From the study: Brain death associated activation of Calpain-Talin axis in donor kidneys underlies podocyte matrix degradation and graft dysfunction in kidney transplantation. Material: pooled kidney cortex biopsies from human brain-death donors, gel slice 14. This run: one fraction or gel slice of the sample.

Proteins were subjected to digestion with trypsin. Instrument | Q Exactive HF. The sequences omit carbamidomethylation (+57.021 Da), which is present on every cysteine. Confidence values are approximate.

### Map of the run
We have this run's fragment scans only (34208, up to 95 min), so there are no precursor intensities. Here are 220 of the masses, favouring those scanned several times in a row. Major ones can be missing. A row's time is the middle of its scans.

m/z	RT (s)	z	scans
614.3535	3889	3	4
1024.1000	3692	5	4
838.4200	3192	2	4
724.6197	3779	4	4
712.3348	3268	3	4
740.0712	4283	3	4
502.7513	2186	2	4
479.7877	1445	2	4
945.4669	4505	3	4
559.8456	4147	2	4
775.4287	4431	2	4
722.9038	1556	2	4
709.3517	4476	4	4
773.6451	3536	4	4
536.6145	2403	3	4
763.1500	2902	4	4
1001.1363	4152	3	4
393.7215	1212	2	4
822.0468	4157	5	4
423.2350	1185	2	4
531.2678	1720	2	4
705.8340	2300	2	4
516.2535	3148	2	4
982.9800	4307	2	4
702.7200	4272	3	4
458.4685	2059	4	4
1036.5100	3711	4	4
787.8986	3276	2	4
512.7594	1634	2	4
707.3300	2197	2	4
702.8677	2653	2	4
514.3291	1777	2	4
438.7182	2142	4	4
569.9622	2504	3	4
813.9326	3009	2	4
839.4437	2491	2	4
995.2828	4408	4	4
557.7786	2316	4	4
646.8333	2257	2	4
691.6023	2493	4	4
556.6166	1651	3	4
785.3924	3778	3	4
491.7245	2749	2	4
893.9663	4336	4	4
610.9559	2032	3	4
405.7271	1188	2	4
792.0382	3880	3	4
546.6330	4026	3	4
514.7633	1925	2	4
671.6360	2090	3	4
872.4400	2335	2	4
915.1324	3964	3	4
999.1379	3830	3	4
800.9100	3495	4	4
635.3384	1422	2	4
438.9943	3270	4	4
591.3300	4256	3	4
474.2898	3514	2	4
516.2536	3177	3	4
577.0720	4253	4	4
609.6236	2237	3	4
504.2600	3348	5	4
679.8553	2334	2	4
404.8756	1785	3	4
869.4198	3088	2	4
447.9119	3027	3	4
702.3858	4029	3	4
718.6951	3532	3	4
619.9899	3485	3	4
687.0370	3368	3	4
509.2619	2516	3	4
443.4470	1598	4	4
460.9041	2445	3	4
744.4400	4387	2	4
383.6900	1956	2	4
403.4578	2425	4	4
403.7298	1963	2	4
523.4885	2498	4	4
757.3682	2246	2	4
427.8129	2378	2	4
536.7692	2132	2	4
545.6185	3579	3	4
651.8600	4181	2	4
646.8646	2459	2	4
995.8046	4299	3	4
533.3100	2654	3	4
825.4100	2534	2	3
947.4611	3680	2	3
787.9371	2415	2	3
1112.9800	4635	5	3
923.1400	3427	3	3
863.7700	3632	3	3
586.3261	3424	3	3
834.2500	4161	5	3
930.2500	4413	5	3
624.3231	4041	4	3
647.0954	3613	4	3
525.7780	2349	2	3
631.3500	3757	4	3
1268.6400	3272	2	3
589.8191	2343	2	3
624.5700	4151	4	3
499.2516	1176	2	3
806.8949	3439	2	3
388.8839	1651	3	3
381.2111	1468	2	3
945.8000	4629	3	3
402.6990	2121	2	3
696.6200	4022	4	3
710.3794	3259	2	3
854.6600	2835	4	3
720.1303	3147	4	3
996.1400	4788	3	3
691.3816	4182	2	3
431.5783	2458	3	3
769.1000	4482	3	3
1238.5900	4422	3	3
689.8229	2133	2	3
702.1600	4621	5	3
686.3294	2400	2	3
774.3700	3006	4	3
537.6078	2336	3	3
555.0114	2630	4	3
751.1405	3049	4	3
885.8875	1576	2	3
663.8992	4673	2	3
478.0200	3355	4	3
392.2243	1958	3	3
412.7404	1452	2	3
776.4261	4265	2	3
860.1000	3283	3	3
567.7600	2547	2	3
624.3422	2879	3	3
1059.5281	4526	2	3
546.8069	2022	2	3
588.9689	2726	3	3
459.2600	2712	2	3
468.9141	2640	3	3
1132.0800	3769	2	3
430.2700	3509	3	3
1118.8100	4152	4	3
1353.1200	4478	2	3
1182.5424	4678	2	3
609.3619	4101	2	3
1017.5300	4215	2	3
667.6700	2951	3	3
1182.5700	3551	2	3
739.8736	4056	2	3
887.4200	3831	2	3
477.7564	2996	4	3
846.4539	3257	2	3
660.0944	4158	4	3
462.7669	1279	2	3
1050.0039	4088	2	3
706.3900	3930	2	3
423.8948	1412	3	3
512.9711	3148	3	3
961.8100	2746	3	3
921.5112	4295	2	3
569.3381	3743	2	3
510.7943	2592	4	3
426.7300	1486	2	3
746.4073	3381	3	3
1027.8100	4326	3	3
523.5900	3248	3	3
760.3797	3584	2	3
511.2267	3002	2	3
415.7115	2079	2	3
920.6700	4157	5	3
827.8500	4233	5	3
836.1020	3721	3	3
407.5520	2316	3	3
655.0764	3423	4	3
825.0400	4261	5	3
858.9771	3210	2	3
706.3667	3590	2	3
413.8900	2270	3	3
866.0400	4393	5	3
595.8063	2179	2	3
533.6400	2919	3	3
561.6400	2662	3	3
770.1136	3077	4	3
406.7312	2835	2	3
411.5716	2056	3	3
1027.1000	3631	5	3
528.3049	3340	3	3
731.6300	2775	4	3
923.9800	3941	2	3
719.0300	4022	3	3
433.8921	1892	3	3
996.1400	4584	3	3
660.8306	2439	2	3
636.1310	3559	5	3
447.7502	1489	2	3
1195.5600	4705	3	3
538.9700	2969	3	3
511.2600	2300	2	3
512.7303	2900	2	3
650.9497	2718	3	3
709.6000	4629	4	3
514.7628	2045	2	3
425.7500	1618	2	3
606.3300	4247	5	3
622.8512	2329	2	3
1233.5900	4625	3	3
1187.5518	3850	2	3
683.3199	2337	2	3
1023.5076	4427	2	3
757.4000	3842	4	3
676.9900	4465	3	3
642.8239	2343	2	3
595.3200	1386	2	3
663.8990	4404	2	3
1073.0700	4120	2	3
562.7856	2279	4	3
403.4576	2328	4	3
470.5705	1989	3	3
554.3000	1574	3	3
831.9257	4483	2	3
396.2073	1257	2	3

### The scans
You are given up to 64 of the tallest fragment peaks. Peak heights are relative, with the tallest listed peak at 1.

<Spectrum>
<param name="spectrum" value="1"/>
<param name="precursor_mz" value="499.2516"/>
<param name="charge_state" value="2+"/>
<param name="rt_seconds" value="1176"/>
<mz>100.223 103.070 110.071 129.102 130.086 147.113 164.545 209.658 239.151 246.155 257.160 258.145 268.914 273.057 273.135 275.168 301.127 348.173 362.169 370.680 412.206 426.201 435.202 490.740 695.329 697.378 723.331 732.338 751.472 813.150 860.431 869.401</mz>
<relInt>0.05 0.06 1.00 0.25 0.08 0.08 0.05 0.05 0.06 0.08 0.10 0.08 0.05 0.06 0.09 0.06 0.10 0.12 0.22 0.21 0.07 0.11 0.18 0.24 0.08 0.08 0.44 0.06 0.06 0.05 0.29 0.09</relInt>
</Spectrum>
Putative peptide: HYREHQK
Probability correct: 0.90
Competing matches: none found
Protein: Isocitrate dehydrogenase [NADP], mitochondrial (IDH2, P48735)
Peak labels: 147.113 y1+ +K; 275.168 y2+ +Q; 697.378 y5+ +REH; 860.431 y6+ +Y; 301.127 b2+ +HY; 723.331 b5+ +REH; 362.169 b5++; 426.201 b6++ +Q; 129.102 y1-H2O+; 130.086 y1-NH3+; 257.160 y2-H2O+; 258.145 y2-NH3+; 273.135 a2+; 490.740 precursor-NH3++; 110.071 imm(H)

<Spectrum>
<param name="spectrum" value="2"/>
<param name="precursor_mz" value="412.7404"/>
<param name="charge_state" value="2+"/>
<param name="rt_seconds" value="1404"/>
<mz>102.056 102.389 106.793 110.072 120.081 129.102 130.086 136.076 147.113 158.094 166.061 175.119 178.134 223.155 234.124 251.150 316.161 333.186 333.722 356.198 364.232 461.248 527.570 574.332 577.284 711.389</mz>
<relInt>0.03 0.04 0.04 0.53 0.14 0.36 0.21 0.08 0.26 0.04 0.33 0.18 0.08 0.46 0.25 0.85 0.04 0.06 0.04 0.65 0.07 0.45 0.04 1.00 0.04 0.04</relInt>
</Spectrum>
Putative peptide: LHIQGTR
Probability correct: 0.99
Competing matches: none found
Protein: Mitochondrial outer membrane protein SLC25A46 (SLC25A46, Q96AG3)
Peak labels: 175.119 y1+ +R; 333.186 y3+ +GT; 461.248 y4+ +Q; 574.332 y5+ +I; 711.389 y6+ +H; 356.198 y6++; 251.150 b2+ +LH; 364.232 b3+ +I; 158.094 y1-NH3+; 316.161 y3-NH3+; 223.155 a2+; 110.072 imm(H)

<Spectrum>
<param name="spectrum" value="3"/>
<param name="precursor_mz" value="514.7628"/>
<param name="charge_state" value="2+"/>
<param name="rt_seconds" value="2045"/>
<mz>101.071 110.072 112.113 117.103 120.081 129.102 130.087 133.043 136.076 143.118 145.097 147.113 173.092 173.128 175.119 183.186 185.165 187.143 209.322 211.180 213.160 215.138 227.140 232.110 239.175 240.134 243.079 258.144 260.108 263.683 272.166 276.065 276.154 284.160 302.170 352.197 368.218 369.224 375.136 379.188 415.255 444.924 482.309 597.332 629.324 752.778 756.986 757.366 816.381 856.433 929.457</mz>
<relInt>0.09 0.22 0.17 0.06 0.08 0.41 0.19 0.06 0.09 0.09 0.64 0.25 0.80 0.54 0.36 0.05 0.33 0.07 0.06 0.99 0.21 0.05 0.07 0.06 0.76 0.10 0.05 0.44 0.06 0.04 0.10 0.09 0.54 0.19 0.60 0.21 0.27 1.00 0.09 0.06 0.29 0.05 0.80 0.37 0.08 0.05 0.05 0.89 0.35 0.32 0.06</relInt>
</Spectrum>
Putative peptide: TAVCDIPPR
Probability correct: 0.99
Competing matches: none found
Protein: Tubulin beta-4B chain (TUBB4B, P68371) (or a close relative)
Peak labels: 175.119 y1+ +R; 369.224 y3+ +PP; 482.309 y4+ +I; 597.332 y5+ +D; 379.188 y6++ +C; 856.433 y7+ +V; 173.092 b2+ +TA; 352.197 y3-NH3+; 145.097 a2+; 232.110 int. VC-CO; 260.108 int. VC; 276.065 int. CD; 375.136 int. VCD; 133.043 imm(C(cam))

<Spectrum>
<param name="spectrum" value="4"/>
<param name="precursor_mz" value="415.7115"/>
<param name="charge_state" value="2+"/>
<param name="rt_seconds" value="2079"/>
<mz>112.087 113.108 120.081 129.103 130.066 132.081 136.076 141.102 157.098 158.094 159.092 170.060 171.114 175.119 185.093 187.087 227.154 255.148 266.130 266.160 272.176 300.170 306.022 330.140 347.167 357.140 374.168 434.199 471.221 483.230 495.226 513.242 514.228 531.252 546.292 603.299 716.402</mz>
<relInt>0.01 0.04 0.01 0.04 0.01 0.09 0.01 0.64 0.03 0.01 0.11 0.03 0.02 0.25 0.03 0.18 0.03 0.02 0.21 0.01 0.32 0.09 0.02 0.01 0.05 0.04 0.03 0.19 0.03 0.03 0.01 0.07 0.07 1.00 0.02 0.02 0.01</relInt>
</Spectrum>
Putative peptide: LWPSGDR
Probability correct: 0.95
Competing matches: none found
Protein: Bifunctional phosphoribosylaminoimidazole carboxylase/phosphoribosylaminoimidazole succinocarboxamide synthetase (PAICS, P22234)
Peak labels: 175.119 y1+ +R; 347.167 y3+ +GD; 434.199 y4+ +S; 531.252 y5+ +P; 266.130 y5++; 300.170 b2+ +LW; 158.094 y1-NH3+; 330.140 y3-NH3+; 513.242 y5-H2O+; 514.228 y5-NH3+; 272.176 a2+; 157.098 int. PS-CO; 185.093 int. PS; 357.140 int. PSGD; 112.087 imm(R-NH3); 159.092 imm(W)

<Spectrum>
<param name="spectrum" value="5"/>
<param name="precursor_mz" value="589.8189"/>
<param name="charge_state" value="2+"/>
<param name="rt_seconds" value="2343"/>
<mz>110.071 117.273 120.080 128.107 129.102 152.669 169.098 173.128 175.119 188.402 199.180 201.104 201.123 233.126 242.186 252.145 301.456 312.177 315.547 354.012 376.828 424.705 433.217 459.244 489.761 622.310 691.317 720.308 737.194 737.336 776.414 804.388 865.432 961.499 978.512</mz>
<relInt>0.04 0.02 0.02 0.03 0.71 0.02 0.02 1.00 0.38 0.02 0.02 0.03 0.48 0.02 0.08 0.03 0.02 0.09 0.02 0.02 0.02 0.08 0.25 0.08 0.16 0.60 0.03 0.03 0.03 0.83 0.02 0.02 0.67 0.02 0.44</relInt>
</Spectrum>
Putative peptide: SIIKDYFHR
Probability correct: 0.99
Competing matches: none found
Protein: Glycine amidinotransferase, mitochondrial (GATM, P50440)
Peak labels: 175.119 y1+ +R; 312.177 y2+ +H; 459.244 y3+ +F; 622.310 y4+ +Y; 737.336 y5+ +D; 865.432 y6+ +K; 433.217 y6++; 978.512 y7+ +I; 489.761 y7++; 201.123 b2+ +SI; 720.308 y5-NH3+; 424.705 y6-NH3++; 173.128 a2+; 242.186 int. IK; 110.071 imm(H); 120.080 imm(F)

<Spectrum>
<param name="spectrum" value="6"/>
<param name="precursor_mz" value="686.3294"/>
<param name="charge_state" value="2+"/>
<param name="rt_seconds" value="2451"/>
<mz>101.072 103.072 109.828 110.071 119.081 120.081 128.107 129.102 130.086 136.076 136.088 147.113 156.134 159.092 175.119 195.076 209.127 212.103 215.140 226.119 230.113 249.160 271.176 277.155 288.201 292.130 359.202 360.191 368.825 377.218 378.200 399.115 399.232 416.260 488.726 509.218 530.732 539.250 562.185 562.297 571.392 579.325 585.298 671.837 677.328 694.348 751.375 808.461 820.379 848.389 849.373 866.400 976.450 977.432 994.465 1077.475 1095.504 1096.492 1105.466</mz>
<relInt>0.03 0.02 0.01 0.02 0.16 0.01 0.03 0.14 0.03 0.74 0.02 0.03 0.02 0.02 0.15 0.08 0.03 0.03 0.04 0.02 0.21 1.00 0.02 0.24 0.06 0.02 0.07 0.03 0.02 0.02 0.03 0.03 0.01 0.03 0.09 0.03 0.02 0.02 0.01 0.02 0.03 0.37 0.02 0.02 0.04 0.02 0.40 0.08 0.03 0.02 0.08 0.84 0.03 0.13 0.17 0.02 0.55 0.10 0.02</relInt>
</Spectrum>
Putative peptide: YITQN(deam)GDYQLR
Probability correct: 0.99
Competing matches: none found
Protein: AP-1 complex subunit mu-1 (AP1M1, Q9BXS5)
Peak labels: 175.119 y1+ +R; 288.201 y2+ +L; 416.260 y3+ +Q; 579.325 y4+ +Y; 694.348 y5+ +D; 751.375 y6+ +G; 866.400 y7+ +N(deam); 994.465 y8+ +Q; 1095.504 y9+ +T; 277.155 b2+ +YI; 378.200 b3+ +T; 271.176 y2-NH3+; 399.232 y3-NH3+; 562.297 y4-NH3+; 848.389 y7-H2O+; 849.373 y7-NH3+; 976.450 y8-H2O+; 977.432 y8-NH3+; 488.726 y8-H2O++; 539.250 y9-H2O++; 360.191 b3-H2O+; 249.160 a2+; 677.328 precursor-H2O++; 212.103 int. TQ-H2O; 215.140 int. IT; 230.113 int. TQ; 292.130 int. YQ; 101.072 imm(Q); 136.076 imm(Y)

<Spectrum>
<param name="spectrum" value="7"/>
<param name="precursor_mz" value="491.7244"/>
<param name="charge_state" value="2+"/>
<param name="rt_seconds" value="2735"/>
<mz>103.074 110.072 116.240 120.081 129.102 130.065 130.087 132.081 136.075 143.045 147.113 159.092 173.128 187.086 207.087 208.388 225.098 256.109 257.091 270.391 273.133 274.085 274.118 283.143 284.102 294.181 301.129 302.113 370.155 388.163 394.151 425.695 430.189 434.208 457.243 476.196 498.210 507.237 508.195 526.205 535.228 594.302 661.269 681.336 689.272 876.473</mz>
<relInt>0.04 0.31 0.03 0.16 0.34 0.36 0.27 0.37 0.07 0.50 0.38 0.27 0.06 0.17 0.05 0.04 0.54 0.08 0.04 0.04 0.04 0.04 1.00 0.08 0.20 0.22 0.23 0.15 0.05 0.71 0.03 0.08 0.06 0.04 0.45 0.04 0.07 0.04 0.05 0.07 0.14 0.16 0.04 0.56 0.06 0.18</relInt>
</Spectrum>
Putative peptide: DWSHYFK
Probability correct: 0.99
Competing matches: none found
Protein: Keratin, type I cytoskeletal 18 (KRT18, P05783) (or a close relative)
Peak labels: 147.113 y1+ +K; 294.181 y2+ +F; 457.243 y3+ +Y; 594.302 y4+ +H; 681.336 y5+ +S; 434.208 y6++ +W; 302.113 b2+ +DW; 526.205 b4+ +SH; 689.272 b5+ +Y; 129.102 y1-H2O+; 130.087 y1-NH3+; 425.695 y6-NH3++; 284.102 b2-H2O+; 508.195 b4-H2O+; 274.118 a2+; 498.210 a4+; 661.269 a5+; 207.087 int. SH-H2O; 225.098 int. SH; 273.133 int. HY-CO; 301.129 int. HY; 388.163 int. SHY; 535.228 int. SHYF; 110.072 imm(H); 120.081 imm(F); 136.075 imm(Y); 159.092 imm(W)

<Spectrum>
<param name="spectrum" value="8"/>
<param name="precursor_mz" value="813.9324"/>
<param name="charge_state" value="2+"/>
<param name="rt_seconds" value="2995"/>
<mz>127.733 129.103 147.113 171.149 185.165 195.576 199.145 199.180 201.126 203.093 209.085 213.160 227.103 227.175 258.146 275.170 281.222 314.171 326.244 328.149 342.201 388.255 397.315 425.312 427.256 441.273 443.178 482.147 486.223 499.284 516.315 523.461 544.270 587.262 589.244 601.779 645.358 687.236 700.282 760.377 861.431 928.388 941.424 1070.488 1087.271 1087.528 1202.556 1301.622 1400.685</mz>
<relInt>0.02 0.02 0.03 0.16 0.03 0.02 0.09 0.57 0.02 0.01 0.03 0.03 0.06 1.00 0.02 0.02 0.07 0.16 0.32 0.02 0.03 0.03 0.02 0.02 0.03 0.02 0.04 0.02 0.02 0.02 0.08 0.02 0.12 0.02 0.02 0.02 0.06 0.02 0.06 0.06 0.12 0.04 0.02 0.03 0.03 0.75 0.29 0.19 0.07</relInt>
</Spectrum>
Putative peptide: LLVVDPETDEQLQK
Probability correct: 0.99
Competing matches: none found
Protein: Na(+)/H(+) exchange regulatory cofactor NHE-RF1 (NHERF1, O14745)
Peak labels: 147.113 y1+ +K; 275.170 y2+ +Q; 388.255 y3+ +L; 516.315 y4+ +Q; 645.358 y5+ +E; 760.377 y6+ +D; 861.431 y7+ +T; 1087.528 y9+ +PE; 544.270 y9++; 1202.556 y10+ +D; 601.779 y10++; 1301.622 y11+ +V; 1400.685 y12+ +V; 227.175 b2+ +LL; 326.244 b3+ +V; 425.312 b4+ +V; 129.103 y1-H2O+; 258.146 y2-NH3+; 499.284 y4-NH3+; 199.180 a2+; 397.315 a4+; 171.149 int. VV-CO; 185.165 int. LV-CO; 199.145 int. VV; 213.160 int. LV; 227.103 int. PE; 314.171 int. VVD; 328.149 int. PET; 427.256 int. LVVD; 443.178 int. DPET; 486.223 int. DEQL; 700.282 int. PETDEQ

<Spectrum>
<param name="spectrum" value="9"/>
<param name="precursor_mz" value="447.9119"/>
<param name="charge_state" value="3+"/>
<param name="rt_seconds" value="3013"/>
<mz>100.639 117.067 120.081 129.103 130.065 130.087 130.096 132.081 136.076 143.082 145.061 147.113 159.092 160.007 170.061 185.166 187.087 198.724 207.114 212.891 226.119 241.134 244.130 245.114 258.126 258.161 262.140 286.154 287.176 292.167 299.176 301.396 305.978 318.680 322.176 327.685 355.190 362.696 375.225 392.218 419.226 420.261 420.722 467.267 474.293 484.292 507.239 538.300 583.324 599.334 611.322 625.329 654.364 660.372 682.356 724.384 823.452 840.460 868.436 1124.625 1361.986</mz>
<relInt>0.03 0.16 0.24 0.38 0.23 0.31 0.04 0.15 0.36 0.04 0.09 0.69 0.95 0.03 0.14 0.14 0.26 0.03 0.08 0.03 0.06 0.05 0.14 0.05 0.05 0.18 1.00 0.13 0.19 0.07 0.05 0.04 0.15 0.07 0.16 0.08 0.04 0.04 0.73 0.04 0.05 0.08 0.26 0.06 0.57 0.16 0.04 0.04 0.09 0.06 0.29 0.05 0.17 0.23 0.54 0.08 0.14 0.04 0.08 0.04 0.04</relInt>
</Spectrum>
Putative peptide: GSFK(me2)YAWVLDK
Probability correct: 0.85
Competing matches: none found
Protein: Elongation factor 1-alpha 1 (EEF1A1, P68104) (or a close relative)
Peak labels: 147.113 y1+ +K; 262.140 y2+ +D; 375.225 y3+ +L; 474.293 y4+ +V; 660.372 y5+ +W; 599.334 y9++; 145.061 b2+ +GS; 611.322 b5+ +FK(me2)Y; 682.356 b6+ +A; 868.436 b7+ +W; 129.103 y1-H2O+; 130.087 y1-NH3+; 244.130 y2-H2O+; 245.114 y2-NH3+; 322.176 y5-NH3++; 117.067 a2+; 583.324 a5+; 654.364 a6+; 258.126 int. AW; 258.161 int. WV-CO; 286.154 int. WV; 467.267 int. FK(me2)Y; 538.300 int. FK(me2)YA; 120.081 imm(F); 136.076 imm(Y); 159.092 imm(W)

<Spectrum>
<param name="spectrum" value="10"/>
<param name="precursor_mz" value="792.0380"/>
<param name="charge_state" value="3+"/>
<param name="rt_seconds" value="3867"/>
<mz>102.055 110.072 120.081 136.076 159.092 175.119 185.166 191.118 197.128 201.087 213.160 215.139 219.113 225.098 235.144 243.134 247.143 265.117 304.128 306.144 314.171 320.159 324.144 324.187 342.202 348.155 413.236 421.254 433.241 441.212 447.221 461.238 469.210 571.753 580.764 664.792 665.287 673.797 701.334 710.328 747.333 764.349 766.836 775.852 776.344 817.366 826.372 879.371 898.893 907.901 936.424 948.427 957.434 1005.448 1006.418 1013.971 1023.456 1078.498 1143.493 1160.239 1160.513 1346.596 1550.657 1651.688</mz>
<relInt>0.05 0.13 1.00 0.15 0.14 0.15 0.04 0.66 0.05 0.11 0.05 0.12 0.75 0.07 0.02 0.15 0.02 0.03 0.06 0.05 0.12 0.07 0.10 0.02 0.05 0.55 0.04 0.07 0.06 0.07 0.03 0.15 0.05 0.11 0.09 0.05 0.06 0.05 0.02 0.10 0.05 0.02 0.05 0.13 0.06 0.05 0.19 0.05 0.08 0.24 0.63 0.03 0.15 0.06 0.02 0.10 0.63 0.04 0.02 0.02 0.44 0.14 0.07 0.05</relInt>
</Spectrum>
Putative peptide: FAELVYTGFWHSPECEFVR
Probability correct: 0.99
Competing matches: none found
Protein: Argininosuccinate synthase (ASS1, P00966)
Peak labels: 175.119 y1+ +R; 421.254 y3+ +FV; 710.328 y5+ +CE; 936.424 y7+ +PE; 1023.456 y8+ +S; 1160.513 y9+ +H; 580.764 y9++; 1346.596 y10+ +W; 673.797 y10++; 747.333 y11++ +F; 775.852 y12++ +G; 826.372 y13++ +T; 907.901 y14++ +Y; 957.434 y15++ +V; 1013.971 y16++ +L; 1078.498 y17++ +E; 219.113 b2+ +FA; 348.155 b3+ +E; 461.238 b4+ +L; 1005.448 y8-H2O+; 1006.418 y8-NH3+; 1143.493 y9-NH3+; 571.753 y9-H2O++; 664.792 y10-H2O++; 665.287 y10-NH3++; 766.836 y12-H2O++; 817.366 y13-H2O++; 898.893 y14-H2O++; 948.427 y15-H2O++; 191.118 a2+; 320.159 a3+; 433.241 a4+; 185.166 int. LV-CO; 201.087 int. AE; 213.160 int. LV; 215.139 int. EL-CO; 225.098 int. HS; 243.134 int. EL; 247.143 int. FV; 265.117 int. YT; 306.144 int. TGF; 314.171 int. AEL; 324.144 int. WH; 342.202 int. ELV; 413.236 int. AELV; 469.210 int. YTGF; 102.055 imm(E); 110.072 imm(H); 120.081 imm(F); 136.076 imm(Y); 159.092 imm(W)

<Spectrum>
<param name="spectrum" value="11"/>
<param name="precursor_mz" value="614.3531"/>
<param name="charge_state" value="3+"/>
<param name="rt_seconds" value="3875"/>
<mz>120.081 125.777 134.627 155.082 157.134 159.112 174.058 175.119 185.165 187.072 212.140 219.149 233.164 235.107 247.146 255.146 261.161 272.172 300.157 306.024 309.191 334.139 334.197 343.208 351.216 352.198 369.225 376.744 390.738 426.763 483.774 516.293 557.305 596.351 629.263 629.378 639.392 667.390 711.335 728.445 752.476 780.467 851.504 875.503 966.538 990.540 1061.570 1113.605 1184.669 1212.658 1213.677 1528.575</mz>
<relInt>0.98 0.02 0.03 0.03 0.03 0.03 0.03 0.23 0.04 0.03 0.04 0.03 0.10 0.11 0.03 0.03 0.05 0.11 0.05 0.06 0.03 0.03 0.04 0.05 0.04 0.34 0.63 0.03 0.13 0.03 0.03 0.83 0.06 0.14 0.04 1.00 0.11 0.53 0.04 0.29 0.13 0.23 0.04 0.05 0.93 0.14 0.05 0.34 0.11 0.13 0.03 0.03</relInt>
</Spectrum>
Putative peptide: SVRPGVAIADFVIFPPR
Probability correct: 0.99
Competing matches: none found
Protein: Homogentisate 1,2-dioxygenase (HGD, Q93099)
Peak labels: 175.119 y1+ +R; 272.172 y2+ +P; 369.225 y3+ +P; 516.293 y4+ +F; 629.378 y5+ +I; 728.445 y6+ +V; 875.503 y7+ +F; 990.540 y8+ +D; 1061.570 y9+ +A; 343.208 b3+ +SVR; 596.351 b6+ +PGV; 667.390 b7+ +A; 334.197 b7++; 780.467 b8+ +I; 390.738 b8++; 851.504 b9+ +A; 966.538 b10+ +D; 483.774 b10++; 1113.605 b11+ +F; 557.305 b11++; 1212.658 b12+ +V; 255.146 y2-NH3+; 351.216 y3-H2O+; 352.198 y3-NH3+; 159.112 a2+; 639.392 a7+; 752.476 a8+; 155.082 int. PG; 187.072 int. AD; 219.149 int. FV-CO; 233.164 int. IF-CO; 247.146 int. FV; 261.161 int. IF; 300.157 int. IAD; 334.139 int. ADF; 120.081 imm(F)

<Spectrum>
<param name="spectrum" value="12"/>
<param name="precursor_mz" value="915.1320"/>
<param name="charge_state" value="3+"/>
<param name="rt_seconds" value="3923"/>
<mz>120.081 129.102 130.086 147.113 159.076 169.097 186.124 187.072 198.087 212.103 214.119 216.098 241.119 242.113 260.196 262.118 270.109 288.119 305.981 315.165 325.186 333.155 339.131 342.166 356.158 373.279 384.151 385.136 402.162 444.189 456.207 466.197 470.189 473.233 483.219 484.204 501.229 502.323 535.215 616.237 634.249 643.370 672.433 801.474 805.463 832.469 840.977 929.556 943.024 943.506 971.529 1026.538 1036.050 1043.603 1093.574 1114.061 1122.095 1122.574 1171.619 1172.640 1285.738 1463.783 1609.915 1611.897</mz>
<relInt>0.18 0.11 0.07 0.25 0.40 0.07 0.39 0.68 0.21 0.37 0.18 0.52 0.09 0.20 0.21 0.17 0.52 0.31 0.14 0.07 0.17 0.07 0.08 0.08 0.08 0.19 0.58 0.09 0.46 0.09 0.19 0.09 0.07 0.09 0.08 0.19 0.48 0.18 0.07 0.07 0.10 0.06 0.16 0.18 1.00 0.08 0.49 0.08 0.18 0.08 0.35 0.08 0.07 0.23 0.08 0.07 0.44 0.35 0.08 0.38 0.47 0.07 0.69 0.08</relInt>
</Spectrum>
Putative peptide: DATNVGDEGGFAPNILENKEGLELLK
Probability correct: 0.99
Competing matches: none found
Protein: Alpha-enolase (ENO1, P06733)
Peak labels: 147.113 y1+ +K; 260.196 y2+ +L; 373.279 y3+ +L; 502.323 y4+ +E; 672.433 y6+ +GL; 801.474 y7+ +E; 929.556 y8+ +K; 1043.603 y9+ +N; 1172.640 y10+ +E; 1285.738 y11+ +L; 643.370 y11++; 1609.915 y14+ +PNI; 805.463 y14++; 840.977 y15++ +A; 943.024 y17++ +GF; 971.529 y18++ +G; 1036.050 y19++ +E; 1093.574 y20++ +D; 1122.095 y21++ +G; 1171.619 y22++ +V; 187.072 b2+ +DA; 288.119 b3+ +T; 402.162 b4+ +N; 501.229 b5+ +V; 129.102 y1-H2O+; 130.086 y1-NH3+; 832.469 y15-NH3++; 270.109 b3-H2O+; 384.151 b4-H2O+; 385.136 b4-NH3+; 483.219 b5-H2O+; 484.204 b5-NH3+; 159.076 a2+; 473.233 a5+; 169.097 int. AP; 186.124 int. NV-CO; 198.087 int. TN-H2O; 212.103 int. PN; 214.119 int. NV; 216.098 int. TN; 262.118 int. GGF; 315.165 int. TNV; 325.186 int. PNI; 333.155 int. GGFA; 120.081 imm(F)

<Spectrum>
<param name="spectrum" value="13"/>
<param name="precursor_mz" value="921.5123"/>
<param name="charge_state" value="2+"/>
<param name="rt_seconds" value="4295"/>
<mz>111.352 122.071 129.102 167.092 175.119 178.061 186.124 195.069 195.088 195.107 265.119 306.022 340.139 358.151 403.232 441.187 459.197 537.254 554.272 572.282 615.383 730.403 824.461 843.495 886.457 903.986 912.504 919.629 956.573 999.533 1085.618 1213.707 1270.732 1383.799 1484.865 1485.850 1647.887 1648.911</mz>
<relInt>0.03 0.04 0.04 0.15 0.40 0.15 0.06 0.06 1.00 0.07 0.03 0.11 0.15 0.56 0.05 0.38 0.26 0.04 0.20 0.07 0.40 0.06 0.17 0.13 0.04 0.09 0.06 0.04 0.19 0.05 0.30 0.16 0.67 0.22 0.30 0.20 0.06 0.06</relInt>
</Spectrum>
Putative peptide: GHYTIGKEIIDLVLDR
Probability correct: 0.99
Competing matches: none found
Protein: Tubulin alpha-1B chain (TUBA1B, P68363) (or a close relative)
Peak labels: 175.119 y1+ +R; 403.232 y3+ +LD; 615.383 y5+ +LV; 730.403 y6+ +D; 843.495 y7+ +I; 956.573 y8+ +I; 1085.618 y9+ +E; 1213.707 y10+ +K; 1270.732 y11+ +G; 1383.799 y12+ +I; 1484.865 y13+ +T; 824.461 y14++ +Y; 195.088 b2+ +GH; 358.151 b3+ +Y; 459.197 b4+ +T; 572.282 b5+ +I; 886.457 b8+ +GKE; 999.533 b9+ +I; 340.139 b3-H2O+; 441.187 b4-H2O+; 554.272 b5-H2O+; 167.092 a2+; 912.504 precursor-H2O++; 186.124 int. GK; 265.119 int. YT

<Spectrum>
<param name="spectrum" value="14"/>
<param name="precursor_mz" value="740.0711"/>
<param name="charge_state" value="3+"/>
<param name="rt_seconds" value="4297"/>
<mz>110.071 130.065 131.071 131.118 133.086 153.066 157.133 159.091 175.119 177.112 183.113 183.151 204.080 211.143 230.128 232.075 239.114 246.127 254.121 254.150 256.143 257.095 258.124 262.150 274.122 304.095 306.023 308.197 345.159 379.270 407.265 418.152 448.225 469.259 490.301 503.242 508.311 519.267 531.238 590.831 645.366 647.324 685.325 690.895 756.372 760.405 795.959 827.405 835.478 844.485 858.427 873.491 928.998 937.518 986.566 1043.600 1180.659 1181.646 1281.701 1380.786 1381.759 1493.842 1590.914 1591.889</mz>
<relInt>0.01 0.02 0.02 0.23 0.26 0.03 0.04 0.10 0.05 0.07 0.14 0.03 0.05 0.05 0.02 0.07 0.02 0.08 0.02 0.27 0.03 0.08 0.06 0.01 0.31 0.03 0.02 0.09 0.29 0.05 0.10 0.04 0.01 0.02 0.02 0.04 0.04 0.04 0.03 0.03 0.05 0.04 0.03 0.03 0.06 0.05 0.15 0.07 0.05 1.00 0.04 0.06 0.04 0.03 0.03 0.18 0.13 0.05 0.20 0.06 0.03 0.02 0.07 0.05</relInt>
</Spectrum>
Putative peptide: LCAWPPLVTHGLLLQAWSR
Probability correct: 0.99
Competing matches: none found
Protein: Hydroxyproline dehydrogenase (PRODH2, Q9UF12)
Peak labels: 175.119 y1+ +R; 262.150 y2+ +S; 448.225 y3+ +W; 519.267 y4+ +A; 647.324 y5+ +Q; 760.405 y6+ +L; 873.491 y7+ +L; 986.566 y8+ +L; 1043.600 y9+ +G; 1180.659 y10+ +H; 590.831 y10++; 1281.701 y11+ +T; 1380.786 y12+ +V; 690.895 y12++; 1493.842 y13+ +L; 1590.914 y14+ +P; 795.959 y14++; 844.485 y15++ +P; 937.518 y16++ +W; 274.122 b2+ +LC; 345.159 b3+ +A; 531.238 b4+ +W; 835.478 y15-H2O++; 246.127 a2+; 503.242 a4+; 183.151 int. PL-CO; 204.080 int. CA-CO; 211.143 int. PL; 230.128 int. AW-CO; 232.075 int. CA; 239.114 int. TH; 258.124 int. AW; 308.197 int. PPL; 407.265 int. PPLV; 418.152 int. CAW; 508.311 int. PPLVT; 110.071 imm(H); 159.091 imm(W)

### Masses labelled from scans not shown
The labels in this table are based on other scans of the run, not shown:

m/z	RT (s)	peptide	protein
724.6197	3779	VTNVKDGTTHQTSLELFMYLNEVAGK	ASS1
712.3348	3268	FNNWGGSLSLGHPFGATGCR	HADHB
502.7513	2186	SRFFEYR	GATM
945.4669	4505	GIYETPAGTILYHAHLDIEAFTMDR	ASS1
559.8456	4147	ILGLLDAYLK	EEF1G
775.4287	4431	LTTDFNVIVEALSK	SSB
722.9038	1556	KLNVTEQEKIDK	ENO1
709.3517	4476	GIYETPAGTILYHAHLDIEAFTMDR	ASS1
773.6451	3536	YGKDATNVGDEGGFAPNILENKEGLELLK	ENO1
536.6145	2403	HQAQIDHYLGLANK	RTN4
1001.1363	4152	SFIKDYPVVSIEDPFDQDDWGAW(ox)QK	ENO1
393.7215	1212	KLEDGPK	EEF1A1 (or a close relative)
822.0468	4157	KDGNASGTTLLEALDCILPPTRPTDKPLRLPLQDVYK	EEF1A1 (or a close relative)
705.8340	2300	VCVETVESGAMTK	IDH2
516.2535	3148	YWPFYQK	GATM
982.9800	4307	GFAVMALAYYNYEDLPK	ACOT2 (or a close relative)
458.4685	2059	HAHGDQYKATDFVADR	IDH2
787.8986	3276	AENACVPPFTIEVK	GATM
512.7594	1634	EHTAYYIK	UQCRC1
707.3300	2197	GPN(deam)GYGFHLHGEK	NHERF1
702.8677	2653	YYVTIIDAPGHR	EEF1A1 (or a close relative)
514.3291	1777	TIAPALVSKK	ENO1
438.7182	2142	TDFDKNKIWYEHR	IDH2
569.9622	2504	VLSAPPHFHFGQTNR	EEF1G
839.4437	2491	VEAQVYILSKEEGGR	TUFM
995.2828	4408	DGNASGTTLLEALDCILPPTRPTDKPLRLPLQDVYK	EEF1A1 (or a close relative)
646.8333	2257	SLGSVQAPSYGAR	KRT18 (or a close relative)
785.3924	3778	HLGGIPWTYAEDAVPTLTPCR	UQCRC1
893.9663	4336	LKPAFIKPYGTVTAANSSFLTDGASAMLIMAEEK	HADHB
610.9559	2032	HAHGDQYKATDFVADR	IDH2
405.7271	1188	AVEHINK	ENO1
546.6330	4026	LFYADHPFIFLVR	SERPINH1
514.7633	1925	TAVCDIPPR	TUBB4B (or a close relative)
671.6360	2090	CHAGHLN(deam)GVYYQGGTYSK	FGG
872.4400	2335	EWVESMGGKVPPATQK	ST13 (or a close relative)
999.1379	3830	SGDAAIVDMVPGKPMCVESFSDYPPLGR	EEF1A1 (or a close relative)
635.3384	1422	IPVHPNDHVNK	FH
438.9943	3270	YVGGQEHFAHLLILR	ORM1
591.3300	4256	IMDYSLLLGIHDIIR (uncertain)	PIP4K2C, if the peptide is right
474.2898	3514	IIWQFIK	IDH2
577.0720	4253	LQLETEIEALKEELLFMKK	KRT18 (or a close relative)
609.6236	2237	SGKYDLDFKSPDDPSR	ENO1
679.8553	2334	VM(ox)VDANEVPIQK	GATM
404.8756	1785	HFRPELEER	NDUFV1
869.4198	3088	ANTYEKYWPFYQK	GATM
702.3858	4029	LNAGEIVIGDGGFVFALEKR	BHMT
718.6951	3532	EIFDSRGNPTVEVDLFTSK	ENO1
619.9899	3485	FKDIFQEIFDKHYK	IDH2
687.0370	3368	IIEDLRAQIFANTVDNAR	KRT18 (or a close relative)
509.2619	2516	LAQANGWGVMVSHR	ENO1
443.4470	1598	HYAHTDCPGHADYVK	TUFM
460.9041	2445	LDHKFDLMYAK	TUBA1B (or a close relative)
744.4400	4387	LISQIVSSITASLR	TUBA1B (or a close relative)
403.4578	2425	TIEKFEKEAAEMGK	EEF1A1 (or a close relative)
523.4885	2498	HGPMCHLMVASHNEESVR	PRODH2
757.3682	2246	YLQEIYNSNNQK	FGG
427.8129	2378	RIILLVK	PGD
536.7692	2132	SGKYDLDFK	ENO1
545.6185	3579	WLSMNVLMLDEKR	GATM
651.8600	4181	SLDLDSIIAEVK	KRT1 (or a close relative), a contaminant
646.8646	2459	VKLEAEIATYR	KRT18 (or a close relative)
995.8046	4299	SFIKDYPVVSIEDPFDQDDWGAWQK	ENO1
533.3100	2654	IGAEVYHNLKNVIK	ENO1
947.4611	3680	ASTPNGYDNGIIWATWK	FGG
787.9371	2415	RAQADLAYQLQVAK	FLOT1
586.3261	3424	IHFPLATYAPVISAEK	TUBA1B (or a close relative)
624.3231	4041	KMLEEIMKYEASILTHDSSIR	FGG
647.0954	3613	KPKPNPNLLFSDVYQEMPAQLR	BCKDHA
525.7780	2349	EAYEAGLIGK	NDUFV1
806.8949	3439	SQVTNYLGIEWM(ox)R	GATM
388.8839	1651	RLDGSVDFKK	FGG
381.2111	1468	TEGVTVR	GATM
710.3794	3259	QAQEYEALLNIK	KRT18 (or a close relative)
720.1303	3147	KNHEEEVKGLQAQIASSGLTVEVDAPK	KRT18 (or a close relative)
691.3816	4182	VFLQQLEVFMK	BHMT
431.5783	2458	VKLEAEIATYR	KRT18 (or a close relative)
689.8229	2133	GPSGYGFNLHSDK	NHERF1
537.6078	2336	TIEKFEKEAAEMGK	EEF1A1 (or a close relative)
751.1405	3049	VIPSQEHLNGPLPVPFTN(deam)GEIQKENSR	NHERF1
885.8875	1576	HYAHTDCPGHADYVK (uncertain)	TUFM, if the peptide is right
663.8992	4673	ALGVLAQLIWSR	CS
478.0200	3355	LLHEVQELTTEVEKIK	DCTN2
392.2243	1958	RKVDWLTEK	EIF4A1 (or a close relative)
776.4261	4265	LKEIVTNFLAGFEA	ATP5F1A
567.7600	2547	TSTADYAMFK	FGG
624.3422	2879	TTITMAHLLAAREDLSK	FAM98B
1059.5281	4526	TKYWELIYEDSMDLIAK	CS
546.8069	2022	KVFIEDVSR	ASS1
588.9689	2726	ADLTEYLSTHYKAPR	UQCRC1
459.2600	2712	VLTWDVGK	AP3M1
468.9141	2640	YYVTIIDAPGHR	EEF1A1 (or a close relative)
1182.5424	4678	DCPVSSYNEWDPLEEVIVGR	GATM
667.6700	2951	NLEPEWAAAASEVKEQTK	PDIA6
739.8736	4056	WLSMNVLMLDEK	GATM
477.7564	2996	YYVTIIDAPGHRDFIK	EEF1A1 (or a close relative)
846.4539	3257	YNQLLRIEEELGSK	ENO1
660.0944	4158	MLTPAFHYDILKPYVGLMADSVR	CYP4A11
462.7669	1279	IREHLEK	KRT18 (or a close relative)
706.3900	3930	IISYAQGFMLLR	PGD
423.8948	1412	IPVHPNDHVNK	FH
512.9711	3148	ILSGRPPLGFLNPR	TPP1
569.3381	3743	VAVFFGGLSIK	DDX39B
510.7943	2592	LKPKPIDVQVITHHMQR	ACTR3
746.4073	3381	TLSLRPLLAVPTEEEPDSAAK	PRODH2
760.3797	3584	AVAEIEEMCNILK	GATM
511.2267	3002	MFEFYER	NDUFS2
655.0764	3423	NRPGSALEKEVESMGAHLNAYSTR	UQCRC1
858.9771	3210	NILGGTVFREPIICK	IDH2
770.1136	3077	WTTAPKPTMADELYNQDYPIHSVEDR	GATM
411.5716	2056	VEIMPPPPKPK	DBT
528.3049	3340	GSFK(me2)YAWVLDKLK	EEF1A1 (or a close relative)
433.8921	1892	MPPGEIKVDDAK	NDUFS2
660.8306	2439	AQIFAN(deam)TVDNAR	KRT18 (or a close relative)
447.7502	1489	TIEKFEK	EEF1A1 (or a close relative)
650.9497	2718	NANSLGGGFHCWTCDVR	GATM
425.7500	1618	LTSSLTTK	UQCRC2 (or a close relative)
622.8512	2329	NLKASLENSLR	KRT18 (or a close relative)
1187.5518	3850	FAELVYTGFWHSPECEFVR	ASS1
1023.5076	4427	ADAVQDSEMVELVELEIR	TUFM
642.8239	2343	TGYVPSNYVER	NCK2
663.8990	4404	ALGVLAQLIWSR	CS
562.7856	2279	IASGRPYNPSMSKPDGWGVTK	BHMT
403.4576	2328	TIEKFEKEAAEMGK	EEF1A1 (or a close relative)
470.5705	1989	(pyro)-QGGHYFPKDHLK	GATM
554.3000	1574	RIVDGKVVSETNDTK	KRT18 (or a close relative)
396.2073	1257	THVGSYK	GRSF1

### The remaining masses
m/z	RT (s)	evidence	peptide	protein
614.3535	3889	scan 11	SVRPGVAIADFVIFPPR	HGD
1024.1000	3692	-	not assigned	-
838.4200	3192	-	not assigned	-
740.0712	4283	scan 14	LCAWPPLVTHGLLLQAWSR	PRODH2
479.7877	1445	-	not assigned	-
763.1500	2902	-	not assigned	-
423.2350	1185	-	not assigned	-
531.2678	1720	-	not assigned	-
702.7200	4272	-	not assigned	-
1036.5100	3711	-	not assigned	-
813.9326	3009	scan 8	LLVVDPETDEQLQK	NHERF1
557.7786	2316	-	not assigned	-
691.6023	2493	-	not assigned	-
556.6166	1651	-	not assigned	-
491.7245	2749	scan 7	DWSHYFK	KRT18 (or a close relative)
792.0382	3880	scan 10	FAELVYTGFWHSPECEFVR	ASS1
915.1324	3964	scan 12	DATNVGDEGGFAPNILENKEGLELLK	ENO1
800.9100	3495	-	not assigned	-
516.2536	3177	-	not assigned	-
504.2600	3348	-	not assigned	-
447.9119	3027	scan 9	GSFK(me2)YAWVLDK	EEF1A1 (or a close relative)
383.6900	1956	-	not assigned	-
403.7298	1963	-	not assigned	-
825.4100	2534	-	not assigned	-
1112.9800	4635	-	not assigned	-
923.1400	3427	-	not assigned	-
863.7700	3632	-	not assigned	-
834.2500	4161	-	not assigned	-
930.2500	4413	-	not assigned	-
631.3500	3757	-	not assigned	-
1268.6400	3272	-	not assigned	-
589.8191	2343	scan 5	SIIKDYFHR	GATM
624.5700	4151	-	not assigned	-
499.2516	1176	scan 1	HYREHQK	IDH2
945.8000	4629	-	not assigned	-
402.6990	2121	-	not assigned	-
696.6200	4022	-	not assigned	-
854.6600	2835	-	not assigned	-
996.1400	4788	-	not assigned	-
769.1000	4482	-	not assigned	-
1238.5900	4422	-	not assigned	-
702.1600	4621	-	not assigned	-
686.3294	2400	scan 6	YITQN(deam)GDYQLR	AP1M1
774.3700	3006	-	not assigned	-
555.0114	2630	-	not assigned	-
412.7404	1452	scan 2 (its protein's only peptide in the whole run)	LHIQGTR	SLC25A46 (rests on one peptide)
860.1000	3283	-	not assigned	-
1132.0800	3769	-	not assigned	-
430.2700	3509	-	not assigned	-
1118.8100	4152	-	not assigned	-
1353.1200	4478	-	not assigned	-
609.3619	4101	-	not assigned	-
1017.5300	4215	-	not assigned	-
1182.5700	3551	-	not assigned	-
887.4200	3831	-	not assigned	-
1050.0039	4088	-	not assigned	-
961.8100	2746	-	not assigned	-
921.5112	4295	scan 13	GHYTIGKEIIDLVLDR	TUBA1B (or a close relative)
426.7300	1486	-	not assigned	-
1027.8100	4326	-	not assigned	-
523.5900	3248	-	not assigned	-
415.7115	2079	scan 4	LWPSGDR	PAICS
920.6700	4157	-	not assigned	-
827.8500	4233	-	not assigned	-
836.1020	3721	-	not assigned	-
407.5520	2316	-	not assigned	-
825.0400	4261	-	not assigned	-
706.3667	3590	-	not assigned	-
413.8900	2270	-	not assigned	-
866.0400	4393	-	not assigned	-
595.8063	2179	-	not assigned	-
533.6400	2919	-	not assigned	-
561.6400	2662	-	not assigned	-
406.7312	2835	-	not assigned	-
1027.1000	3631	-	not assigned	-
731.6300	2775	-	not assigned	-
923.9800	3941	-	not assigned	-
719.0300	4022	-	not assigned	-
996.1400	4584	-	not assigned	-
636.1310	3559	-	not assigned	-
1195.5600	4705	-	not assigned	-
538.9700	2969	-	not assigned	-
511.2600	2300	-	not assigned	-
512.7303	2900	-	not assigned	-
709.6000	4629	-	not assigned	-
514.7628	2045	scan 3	TAVCDIPPR	TUBB4B (or a close relative)
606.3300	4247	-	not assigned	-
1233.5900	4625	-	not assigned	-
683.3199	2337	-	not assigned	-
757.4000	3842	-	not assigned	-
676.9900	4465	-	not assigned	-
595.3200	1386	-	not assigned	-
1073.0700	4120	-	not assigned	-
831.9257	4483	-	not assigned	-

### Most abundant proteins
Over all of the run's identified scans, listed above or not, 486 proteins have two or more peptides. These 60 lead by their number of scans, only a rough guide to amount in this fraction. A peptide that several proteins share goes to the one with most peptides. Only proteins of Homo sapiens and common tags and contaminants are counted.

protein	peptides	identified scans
Alpha-enolase (ENO1, P06733)	58	535
Elongation factor 1-alpha 1 (EEF1A1, P68104) (or a close relative)	47	303
Glycine amidinotransferase, mitochondrial (GATM, P50440)	44	202
Keratin, type I cytoskeletal 18 (KRT18, P05783)	56	168
Elongation factor Tu, mitochondrial (TUFM, P49411)	44	163
Isocitrate dehydrogenase [NADP], mitochondrial (IDH2, P48735)	48	129
Trifunctional enzyme subunit beta, mitochondrial (HADHB, P55084)	45	129
Argininosuccinate synthase (ASS1, P00966)	49	127
Cytochrome b-c1 complex subunit 1, mitochondrial (UQCRC1, P31930)	36	98
Na(+)/H(+) exchange regulatory cofactor NHE-RF1 (NHERF1, O14745)	35	91
Fibrinogen gamma chain (FGG, P02679)	31	87
Fumarate hydratase, mitochondrial (FH, P07954)	30	80
Citrate synthase, mitochondrial (CS, O75390)	25	77
Rab GDP dissociation inhibitor beta (GDI2, P50395)	42	71
Betaine--homocysteine S-methyltransferase 1 (BHMT, Q93088)	31	71
Elongation factor 1-gamma (EEF1G, P26641)	31	68
NADH dehydrogenase [ubiquinone] iron-sulfur protein 2, mitochondrial (NDUFS2, O75306)	29	63
Tubulin alpha-1B chain (TUBA1B, P68363) (or a close relative)	29	63
Tubulin beta-4B chain (TUBB4B, P68371)	28	62
NADH dehydrogenase [ubiquinone] flavoprotein 1, mitochondrial (NDUFV1, P49821)	33	59
Cytochrome b-c1 complex subunit 2, mitochondrial (UQCRC2, P22695)	30	56
Vimentin (VIM, P08670)	41	55
6-phosphogluconate dehydrogenase, decarboxylating (PGD, P52209)	35	55
Hsc70-interacting protein (ST13, P50502)	27	54
Actin-related protein 3 (ACTR3, P61158)	30	50
Hydroxyproline dehydrogenase (PRODH2, Q9UF12)	26	45
Serine hydroxymethyltransferase, cytosolic (SHMT1, P34896)	26	44
Protein disulfide-isomerase A6 (PDIA6, Q15084)	18	44
Keratin, type II cytoskeletal 8 (KRT8, P05787)	34	43
Flotillin-1 (FLOT1, O75955)	32	43
Eukaryotic initiation factor 4A-I (EIF4A1, P60842)	26	41
Spliceosome RNA helicase DDX39B (DDX39B, Q13838)	23	41
ATP synthase F(1) complex subunit alpha, mitochondrial (ATP5F1A, P25705)	32	40
Adenosylhomocysteinase (AHCY, P23526)	25	38
Septin-7 (SEPTIN7, Q16181)	27	37
Homogentisate 1,2-dioxygenase (HGD, Q93099)	19	37
Epoxide hydrolase 1 (EPHX1, P07099)	26	36
Ribonuclease inhibitor (RNH1, P13489)	25	36
Guanine deaminase (GDA, Q9Y2T3)	27	35
Probable D-lactate dehydrogenase, mitochondrial (LDHD, Q86WU2)	26	34
Dynactin subunit 2 (DCTN2, Q13561)	23	34
2-oxoisovalerate dehydrogenase subunit alpha, mitochondrial (BCKDHA, P12694)	22	34
Annexin A7 (ANXA7, P20073)	21	34
Alpha-1-antitrypsin (SERPINA1, P01009)	23	33
Lupus La protein (SSB, P05455)	23	33
Serpin H1 (SERPINH1, P50454)	21	33
Actin, cytoplasmic 1 (ACTB, P60709)	20	33
Keratin, type I cytoskeletal 10 (KRT10, P13645), a common contaminant	24	32
4-aminobutyrate aminotransferase, mitochondrial (ABAT, P80404)	23	31
26S proteasome regulatory subunit 7 (PSMC2, P35998)	23	31
Mitochondrial adenyl nucleotide antiporter SLC25A24 (SLC25A24, Q6NUK1)	22	31
Sorting nexin-6 (SNX6, Q9UNH7)	22	31
Flotillin-2 (FLOT2, Q14254)	26	30
Keratin, type II cytoskeletal 1 (KRT1, P04264), a common contaminant	25	30
Sorting nexin-5 (SNX5, Q9Y5X3)	22	30
26S proteasome regulatory subunit 6B (PSMC4, P43686)	22	30
Proliferation-associated protein 2G4 (PA2G4, Q9UQ80)	18	27
Phosphoglycerate kinase 1 (PGK1, P00558)	20	26
Hydroxysteroid dehydrogenase-like protein 2 (HSDL2, Q6YN16)	20	26
Acyl-coenzyme A thioesterase 2, mitochondrial (ACOT2, P49753) (or a close relative)	20	26